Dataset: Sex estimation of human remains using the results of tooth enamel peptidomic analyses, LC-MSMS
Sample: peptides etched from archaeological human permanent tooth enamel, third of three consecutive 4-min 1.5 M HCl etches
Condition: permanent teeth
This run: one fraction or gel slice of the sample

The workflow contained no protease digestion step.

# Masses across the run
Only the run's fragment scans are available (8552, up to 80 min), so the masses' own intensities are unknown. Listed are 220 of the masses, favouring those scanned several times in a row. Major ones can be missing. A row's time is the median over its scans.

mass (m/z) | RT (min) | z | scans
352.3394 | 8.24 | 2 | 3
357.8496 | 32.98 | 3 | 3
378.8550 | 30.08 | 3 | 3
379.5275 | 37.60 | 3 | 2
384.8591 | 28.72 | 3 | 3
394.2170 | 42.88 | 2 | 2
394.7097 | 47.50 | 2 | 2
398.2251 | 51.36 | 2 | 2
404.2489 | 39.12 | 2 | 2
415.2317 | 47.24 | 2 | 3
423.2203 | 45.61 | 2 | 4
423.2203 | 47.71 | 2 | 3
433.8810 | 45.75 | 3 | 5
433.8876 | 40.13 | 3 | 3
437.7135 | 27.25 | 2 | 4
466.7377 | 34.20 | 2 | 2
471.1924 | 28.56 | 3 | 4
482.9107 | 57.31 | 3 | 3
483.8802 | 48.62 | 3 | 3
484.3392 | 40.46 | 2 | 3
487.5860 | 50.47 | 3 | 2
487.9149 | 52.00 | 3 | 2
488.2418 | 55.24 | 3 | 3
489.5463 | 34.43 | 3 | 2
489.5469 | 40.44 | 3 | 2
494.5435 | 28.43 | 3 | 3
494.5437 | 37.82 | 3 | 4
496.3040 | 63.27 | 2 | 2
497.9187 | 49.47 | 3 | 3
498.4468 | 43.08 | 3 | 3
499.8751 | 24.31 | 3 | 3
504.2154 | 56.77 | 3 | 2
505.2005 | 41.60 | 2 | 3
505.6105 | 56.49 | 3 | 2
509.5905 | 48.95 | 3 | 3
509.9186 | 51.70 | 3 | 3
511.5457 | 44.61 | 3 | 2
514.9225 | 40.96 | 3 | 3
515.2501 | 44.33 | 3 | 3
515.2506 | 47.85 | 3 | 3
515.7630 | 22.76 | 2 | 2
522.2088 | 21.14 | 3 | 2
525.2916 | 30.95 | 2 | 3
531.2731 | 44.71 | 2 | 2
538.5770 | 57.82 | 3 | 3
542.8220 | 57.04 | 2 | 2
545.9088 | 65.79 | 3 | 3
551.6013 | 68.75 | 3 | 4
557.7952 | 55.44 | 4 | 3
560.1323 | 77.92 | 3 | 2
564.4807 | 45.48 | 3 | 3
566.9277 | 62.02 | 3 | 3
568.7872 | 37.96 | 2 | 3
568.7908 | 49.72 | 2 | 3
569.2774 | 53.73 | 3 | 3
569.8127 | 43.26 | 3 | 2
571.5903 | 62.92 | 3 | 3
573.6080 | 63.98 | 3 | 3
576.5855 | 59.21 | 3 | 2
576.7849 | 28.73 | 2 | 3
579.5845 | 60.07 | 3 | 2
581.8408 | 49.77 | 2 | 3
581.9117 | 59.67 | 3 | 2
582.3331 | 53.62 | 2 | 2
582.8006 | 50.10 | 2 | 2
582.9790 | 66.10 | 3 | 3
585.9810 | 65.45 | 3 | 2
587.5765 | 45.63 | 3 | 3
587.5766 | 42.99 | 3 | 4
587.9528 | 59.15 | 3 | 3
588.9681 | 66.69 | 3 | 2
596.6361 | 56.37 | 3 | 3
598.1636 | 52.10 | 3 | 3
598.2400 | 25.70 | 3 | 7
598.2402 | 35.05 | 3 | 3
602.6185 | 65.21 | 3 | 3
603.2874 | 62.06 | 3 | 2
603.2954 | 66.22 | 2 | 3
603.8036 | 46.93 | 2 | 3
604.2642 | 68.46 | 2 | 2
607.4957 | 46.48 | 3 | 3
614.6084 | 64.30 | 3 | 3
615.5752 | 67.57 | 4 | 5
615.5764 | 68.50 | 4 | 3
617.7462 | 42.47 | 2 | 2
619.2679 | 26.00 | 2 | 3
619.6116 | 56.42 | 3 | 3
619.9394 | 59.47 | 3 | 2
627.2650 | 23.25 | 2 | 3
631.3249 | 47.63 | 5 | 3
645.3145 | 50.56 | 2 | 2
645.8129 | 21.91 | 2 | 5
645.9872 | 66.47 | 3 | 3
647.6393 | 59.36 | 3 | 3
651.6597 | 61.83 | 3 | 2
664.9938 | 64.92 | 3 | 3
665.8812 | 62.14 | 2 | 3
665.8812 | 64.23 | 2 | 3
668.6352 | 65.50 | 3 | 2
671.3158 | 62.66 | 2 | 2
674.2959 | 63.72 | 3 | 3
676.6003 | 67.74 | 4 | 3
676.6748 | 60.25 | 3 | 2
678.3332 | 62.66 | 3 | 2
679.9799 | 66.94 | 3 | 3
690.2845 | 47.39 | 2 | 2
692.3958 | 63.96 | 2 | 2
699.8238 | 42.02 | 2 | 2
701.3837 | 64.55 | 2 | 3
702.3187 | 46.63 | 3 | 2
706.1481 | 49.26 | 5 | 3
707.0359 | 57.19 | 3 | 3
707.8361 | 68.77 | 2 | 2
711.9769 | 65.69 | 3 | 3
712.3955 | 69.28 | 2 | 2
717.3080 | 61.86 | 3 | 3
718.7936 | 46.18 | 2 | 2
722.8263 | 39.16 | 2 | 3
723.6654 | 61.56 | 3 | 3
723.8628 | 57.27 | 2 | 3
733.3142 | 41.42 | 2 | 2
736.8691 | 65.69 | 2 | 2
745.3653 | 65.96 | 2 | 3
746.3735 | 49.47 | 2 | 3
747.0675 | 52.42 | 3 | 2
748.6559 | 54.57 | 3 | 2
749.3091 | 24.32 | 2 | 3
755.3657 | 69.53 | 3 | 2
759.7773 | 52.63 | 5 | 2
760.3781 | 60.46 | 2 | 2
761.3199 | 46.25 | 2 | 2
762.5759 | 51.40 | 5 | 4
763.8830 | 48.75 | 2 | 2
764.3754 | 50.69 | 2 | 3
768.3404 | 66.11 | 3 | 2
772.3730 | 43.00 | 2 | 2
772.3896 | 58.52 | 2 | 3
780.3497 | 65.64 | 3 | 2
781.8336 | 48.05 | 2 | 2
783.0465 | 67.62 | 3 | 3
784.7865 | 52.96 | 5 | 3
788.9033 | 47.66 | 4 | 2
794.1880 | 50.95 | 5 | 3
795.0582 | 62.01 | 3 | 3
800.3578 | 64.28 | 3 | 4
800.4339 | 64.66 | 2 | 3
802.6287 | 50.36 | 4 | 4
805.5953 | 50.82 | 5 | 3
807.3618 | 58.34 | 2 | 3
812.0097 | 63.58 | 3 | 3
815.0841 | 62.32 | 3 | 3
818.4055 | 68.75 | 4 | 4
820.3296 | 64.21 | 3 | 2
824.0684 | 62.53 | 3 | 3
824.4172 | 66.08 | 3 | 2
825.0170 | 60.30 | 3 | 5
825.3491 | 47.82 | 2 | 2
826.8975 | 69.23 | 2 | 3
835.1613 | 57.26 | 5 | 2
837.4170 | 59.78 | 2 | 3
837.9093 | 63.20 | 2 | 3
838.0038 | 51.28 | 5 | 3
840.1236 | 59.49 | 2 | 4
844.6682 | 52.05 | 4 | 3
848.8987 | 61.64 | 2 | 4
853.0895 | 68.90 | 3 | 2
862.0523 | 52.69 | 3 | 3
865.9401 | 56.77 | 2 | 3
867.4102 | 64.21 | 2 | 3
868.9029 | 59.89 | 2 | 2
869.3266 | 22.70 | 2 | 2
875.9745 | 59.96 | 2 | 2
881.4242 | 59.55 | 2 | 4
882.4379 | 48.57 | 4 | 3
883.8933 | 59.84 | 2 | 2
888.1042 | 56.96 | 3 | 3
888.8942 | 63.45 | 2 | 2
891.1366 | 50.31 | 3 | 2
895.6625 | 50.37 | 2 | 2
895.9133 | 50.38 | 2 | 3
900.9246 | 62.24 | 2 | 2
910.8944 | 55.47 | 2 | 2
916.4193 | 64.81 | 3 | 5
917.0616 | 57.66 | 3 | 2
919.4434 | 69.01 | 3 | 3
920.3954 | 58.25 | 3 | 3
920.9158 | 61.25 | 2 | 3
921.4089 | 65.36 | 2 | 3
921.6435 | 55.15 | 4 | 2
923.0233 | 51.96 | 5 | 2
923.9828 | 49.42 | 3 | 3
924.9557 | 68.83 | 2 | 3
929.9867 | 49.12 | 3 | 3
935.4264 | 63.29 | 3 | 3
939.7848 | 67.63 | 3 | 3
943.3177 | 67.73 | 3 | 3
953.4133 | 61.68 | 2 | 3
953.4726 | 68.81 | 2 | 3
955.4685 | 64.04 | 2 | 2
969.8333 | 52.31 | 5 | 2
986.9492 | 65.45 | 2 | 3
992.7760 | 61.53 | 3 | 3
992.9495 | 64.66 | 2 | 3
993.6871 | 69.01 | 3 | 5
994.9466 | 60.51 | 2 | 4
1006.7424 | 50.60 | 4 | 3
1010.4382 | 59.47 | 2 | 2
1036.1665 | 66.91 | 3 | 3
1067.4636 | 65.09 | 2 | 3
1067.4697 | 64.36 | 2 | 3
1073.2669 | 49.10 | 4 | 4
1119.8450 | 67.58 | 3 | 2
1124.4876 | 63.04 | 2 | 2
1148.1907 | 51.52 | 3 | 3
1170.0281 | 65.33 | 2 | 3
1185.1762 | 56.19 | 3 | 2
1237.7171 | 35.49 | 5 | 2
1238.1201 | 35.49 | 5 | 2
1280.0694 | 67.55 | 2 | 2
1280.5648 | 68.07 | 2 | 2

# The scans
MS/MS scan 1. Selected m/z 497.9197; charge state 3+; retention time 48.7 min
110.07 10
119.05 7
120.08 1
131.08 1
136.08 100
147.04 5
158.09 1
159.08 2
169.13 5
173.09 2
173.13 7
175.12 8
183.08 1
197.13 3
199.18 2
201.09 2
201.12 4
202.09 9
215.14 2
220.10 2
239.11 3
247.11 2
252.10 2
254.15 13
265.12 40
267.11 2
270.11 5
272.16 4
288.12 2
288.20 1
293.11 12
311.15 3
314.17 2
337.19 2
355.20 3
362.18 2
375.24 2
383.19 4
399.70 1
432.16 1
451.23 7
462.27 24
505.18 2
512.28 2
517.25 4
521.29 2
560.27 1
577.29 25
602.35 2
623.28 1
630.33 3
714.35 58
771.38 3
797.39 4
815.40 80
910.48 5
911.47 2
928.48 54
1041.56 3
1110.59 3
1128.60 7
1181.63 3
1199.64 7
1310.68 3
Match: YEASILTHDSSIR
Reliability: almost certain, 99%
Protein: Fibrinogen gamma chain (FGG, P02679)
Matched peaks: [(175.12, "y(1)"), (288.20, "y(2)"), (375.24, "y(3)"), (462.27, "y(4)"), (577.29, "y(5)"), (714.35, "y(6)"), (815.40, "y(7)"), (928.48, "y(8)"), (1041.56, "y(9)"), (521.29, "y(9)^2+"), (1128.60, "y(10)"), (1199.64, "y(11)"), (293.11, "b(2)"), (158.09, "y(1)-17"), (560.27, "y(5)-17"), (797.39, "y(7)-18"), (910.48, "y(8)-18"), (911.47, "y(8)-17"), (512.28, "y(9)-18^2+"), (1110.59, "y(10)-18"), (1181.63, "y(11)-18"), (1310.68, "y(12)-18"), (265.12, "a(2)"), (131.08, "AS-28 internal"), (159.08, "AS internal"), (173.09, "EA-28 internal"), (173.13, "SI-28 internal"), (183.08, "EA-18 internal"), (197.13, "LT-18 internal"), (201.09, "EA internal"), (201.12, "SI internal"), (215.14, "LT internal"), (239.11, "TH internal"), (254.15, "ASI-18 internal"), (270.11, "EAS-18 internal"), (272.16, "ASI internal"), (288.12, "EAS internal"), (110.07, "immonium H"), (136.08, "immonium Y")]

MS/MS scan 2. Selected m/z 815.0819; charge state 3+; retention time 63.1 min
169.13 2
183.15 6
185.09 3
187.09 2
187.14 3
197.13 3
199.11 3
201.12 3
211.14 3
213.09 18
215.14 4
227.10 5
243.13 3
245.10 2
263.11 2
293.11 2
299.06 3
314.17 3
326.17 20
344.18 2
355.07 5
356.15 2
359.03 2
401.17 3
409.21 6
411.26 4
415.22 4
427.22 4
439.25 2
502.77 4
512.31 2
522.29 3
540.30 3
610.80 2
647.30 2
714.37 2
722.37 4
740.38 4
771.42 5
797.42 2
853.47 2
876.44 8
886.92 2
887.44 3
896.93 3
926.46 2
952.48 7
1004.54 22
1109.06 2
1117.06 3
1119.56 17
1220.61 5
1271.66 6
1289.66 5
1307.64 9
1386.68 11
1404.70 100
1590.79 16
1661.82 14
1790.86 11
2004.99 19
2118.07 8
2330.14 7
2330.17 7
Match: LPDLTLEAWPSTDKTKREEVD
Reliability: almost certain, 99%
Protein: Amelogenin, X isoform (AMELX, Q99217)
Matched peaks: [(647.30, "y(5)"), (876.44, "y(7)"), (1004.54, "y(8)"), (502.77, "y(8)^2+"), (1119.56, "y(9)"), (1220.61, "y(10)"), (610.80, "y(10)^2+"), (1307.64, "y(11)"), (1404.70, "y(12)"), (1590.79, "y(13)"), (1661.82, "y(14)"), (1790.86, "y(15)"), (952.48, "y(16)^2+"), (2004.99, "y(17)"), (2118.07, "y(18)"), (1117.06, "y(19)^2+"), (2330.14, "y(20)"), (211.14, "b(2)"), (326.17, "b(3)"), (439.25, "b(4)"), (540.30, "b(5)"), (853.47, "b(8)"), (1386.68, "y(12)-18"), (886.92, "y(15)-18^2+"), (522.29, "b(5)-18"), (183.15, "a(2)"), (411.26, "a(4)"), (512.31, "a(5)"), (185.09, "PS internal"), (187.14, "LT-28 internal"), (197.13, "LT-18 internal"), (213.09, "PD internal"), (215.14, "LT internal"), (243.13, "LE internal"), (314.17, "LEA internal"), (344.18, "TLE internal"), (401.17, "PSTD internal"), (415.22, "TLEA internal"), (427.22, "PDLT internal")]

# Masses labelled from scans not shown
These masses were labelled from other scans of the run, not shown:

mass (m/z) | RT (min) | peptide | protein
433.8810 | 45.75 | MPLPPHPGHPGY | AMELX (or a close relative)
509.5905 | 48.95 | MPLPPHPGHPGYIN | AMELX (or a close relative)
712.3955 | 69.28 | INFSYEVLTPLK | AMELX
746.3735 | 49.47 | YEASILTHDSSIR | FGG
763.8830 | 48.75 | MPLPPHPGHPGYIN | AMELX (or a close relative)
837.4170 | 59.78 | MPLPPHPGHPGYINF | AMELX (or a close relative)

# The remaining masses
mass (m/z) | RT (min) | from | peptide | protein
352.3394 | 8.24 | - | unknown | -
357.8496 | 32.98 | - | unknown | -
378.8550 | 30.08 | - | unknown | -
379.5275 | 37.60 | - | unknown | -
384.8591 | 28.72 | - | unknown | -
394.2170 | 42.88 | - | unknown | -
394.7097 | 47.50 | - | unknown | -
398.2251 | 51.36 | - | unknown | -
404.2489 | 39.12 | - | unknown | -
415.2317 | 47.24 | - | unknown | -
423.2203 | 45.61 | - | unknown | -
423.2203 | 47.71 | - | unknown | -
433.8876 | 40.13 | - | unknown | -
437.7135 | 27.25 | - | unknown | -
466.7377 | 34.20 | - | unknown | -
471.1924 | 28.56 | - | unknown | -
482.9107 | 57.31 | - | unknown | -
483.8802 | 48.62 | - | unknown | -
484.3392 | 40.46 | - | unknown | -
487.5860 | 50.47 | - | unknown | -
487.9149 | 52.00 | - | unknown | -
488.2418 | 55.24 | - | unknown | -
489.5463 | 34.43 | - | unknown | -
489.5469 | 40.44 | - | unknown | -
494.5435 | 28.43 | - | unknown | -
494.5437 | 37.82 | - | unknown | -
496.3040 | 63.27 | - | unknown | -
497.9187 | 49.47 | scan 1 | YEASILTHDSSIR | FGG
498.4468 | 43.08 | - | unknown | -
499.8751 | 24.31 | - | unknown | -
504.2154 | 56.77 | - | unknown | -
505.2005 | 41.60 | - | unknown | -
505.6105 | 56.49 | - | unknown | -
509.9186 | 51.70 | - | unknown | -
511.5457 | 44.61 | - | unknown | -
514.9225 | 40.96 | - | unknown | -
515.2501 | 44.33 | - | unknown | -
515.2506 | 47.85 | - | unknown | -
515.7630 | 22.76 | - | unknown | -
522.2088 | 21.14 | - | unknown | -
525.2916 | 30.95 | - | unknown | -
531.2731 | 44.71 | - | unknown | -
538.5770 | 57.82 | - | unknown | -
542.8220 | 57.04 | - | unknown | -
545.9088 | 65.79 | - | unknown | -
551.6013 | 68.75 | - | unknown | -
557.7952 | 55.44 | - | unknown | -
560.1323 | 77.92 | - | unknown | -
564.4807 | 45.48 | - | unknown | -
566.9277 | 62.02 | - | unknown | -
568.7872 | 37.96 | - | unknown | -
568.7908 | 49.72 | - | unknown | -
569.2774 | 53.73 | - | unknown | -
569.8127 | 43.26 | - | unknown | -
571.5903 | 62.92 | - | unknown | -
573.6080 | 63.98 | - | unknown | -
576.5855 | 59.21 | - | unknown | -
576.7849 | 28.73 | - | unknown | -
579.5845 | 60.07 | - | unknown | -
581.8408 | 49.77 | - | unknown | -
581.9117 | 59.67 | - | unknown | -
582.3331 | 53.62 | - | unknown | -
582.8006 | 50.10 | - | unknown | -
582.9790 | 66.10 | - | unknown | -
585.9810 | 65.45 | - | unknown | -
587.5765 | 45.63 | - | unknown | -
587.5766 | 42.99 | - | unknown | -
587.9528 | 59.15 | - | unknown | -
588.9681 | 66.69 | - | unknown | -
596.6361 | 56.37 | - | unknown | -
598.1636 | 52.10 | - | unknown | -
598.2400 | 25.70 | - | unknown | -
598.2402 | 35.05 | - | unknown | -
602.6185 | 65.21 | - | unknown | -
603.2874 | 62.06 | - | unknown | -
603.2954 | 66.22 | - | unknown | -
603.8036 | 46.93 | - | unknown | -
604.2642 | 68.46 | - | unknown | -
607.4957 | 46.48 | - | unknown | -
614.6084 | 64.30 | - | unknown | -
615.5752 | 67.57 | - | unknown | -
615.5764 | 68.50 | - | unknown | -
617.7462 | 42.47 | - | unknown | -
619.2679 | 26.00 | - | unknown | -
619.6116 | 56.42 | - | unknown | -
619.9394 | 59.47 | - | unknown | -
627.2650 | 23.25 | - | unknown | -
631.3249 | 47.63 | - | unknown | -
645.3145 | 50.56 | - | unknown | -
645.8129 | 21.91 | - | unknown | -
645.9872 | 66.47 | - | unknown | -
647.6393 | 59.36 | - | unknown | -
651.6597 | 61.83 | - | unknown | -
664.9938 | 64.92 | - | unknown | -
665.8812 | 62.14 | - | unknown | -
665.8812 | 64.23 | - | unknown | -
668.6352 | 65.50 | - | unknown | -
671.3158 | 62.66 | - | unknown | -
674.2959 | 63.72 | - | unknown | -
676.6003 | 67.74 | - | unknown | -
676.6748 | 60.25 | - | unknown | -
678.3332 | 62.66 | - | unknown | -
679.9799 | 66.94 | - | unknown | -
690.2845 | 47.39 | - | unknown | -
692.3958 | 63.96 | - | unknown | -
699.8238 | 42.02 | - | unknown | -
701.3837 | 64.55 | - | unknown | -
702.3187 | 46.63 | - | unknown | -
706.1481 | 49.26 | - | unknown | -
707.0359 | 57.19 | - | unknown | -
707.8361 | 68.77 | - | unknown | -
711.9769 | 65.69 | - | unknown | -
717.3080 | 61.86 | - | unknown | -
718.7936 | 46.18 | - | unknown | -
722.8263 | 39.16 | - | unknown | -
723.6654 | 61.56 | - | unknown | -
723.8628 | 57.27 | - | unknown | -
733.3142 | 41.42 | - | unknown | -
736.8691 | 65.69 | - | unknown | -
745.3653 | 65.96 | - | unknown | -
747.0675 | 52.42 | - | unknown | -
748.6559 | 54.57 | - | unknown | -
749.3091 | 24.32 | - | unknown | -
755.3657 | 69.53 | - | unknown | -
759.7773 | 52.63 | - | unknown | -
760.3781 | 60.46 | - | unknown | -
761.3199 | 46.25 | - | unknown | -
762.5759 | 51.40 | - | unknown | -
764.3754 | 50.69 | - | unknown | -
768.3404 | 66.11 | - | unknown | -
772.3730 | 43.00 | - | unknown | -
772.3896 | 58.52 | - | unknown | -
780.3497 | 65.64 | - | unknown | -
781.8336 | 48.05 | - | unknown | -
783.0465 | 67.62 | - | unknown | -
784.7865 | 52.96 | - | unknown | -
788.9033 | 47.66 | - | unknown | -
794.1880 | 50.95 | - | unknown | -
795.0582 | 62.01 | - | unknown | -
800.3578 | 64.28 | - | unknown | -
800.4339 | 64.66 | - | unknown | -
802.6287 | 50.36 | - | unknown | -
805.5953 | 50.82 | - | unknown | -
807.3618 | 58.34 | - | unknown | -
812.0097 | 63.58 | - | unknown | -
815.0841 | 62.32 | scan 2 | LPDLTLEAWPSTDKTKREEVD | AMELX
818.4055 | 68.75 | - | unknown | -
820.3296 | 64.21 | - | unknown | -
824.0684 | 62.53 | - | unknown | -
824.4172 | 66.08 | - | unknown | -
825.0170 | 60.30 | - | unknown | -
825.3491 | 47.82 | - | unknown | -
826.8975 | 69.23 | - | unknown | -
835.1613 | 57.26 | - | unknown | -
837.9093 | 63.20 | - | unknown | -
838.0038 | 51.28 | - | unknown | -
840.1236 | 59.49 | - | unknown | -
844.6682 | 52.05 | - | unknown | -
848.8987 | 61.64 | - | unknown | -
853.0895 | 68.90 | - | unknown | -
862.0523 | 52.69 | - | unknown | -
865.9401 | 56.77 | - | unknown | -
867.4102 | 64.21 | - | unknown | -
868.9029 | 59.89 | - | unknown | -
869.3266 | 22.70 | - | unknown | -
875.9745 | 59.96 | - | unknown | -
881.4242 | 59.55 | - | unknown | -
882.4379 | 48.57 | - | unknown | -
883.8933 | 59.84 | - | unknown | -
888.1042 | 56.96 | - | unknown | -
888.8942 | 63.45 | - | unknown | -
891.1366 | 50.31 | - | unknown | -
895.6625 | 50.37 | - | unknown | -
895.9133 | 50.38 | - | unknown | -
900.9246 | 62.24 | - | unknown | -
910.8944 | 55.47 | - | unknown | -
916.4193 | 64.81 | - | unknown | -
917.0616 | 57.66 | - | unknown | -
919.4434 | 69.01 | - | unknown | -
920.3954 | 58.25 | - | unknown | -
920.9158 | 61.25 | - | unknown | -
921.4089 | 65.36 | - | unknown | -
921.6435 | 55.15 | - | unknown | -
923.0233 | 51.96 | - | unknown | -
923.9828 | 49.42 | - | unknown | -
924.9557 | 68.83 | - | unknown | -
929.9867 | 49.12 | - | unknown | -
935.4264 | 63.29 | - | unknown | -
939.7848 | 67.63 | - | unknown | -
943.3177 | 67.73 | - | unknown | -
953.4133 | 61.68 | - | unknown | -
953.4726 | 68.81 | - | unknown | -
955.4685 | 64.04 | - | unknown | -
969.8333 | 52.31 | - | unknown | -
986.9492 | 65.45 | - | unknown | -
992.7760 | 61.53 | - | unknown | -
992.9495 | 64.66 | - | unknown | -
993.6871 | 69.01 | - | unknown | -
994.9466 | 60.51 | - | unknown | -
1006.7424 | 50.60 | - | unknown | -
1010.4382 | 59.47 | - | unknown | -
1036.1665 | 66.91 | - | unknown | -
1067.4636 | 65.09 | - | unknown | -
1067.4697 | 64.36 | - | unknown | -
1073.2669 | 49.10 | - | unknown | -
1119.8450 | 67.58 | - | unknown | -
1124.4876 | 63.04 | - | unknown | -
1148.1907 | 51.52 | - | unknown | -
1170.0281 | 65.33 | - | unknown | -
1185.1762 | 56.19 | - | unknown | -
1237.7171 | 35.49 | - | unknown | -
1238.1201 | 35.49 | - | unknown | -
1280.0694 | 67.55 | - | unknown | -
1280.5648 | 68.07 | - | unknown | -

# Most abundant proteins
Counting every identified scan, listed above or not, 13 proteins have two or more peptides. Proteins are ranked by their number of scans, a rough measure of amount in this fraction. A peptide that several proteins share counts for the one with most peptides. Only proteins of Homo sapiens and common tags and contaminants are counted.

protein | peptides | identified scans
Amelogenin, X isoform (AMELX, Q99217) | 35 | 80
Enamelin (ENAM, Q9NRM1) | 16 | 21
Fibrinogen alpha chain (FGA, P02671) | 10 | 13
Lysozyme C (LYZ, P00698, Gallus gallus), a common contaminant | 6 | 10
Ameloblastin (AMBN, Q9NP70) | 5 | 9
Fibrinogen beta chain (FGB, P02675) | 5 | 9
Fibrinogen gamma chain (FGG, P02679) | 4 | 7
Heat shock 70 kDa protein 1A (HSPA1A, P0DMV8) | 4 | 5
Cytochrome c (CYCS, P62894, Bos taurus), a common contaminant | 3 | 4
Dermcidin (DCD, P81605), a common contaminant | 2 | 3
Keratin, type I cytoskeletal 9 (KRT9, P35527), a common contaminant | 2 | 2
Keratin, type II cytoskeletal 1 (KRT1, P04264), a common contaminant | 2 | 2
Apolipoprotein A-I (APOA1, P02647) | 2 | 2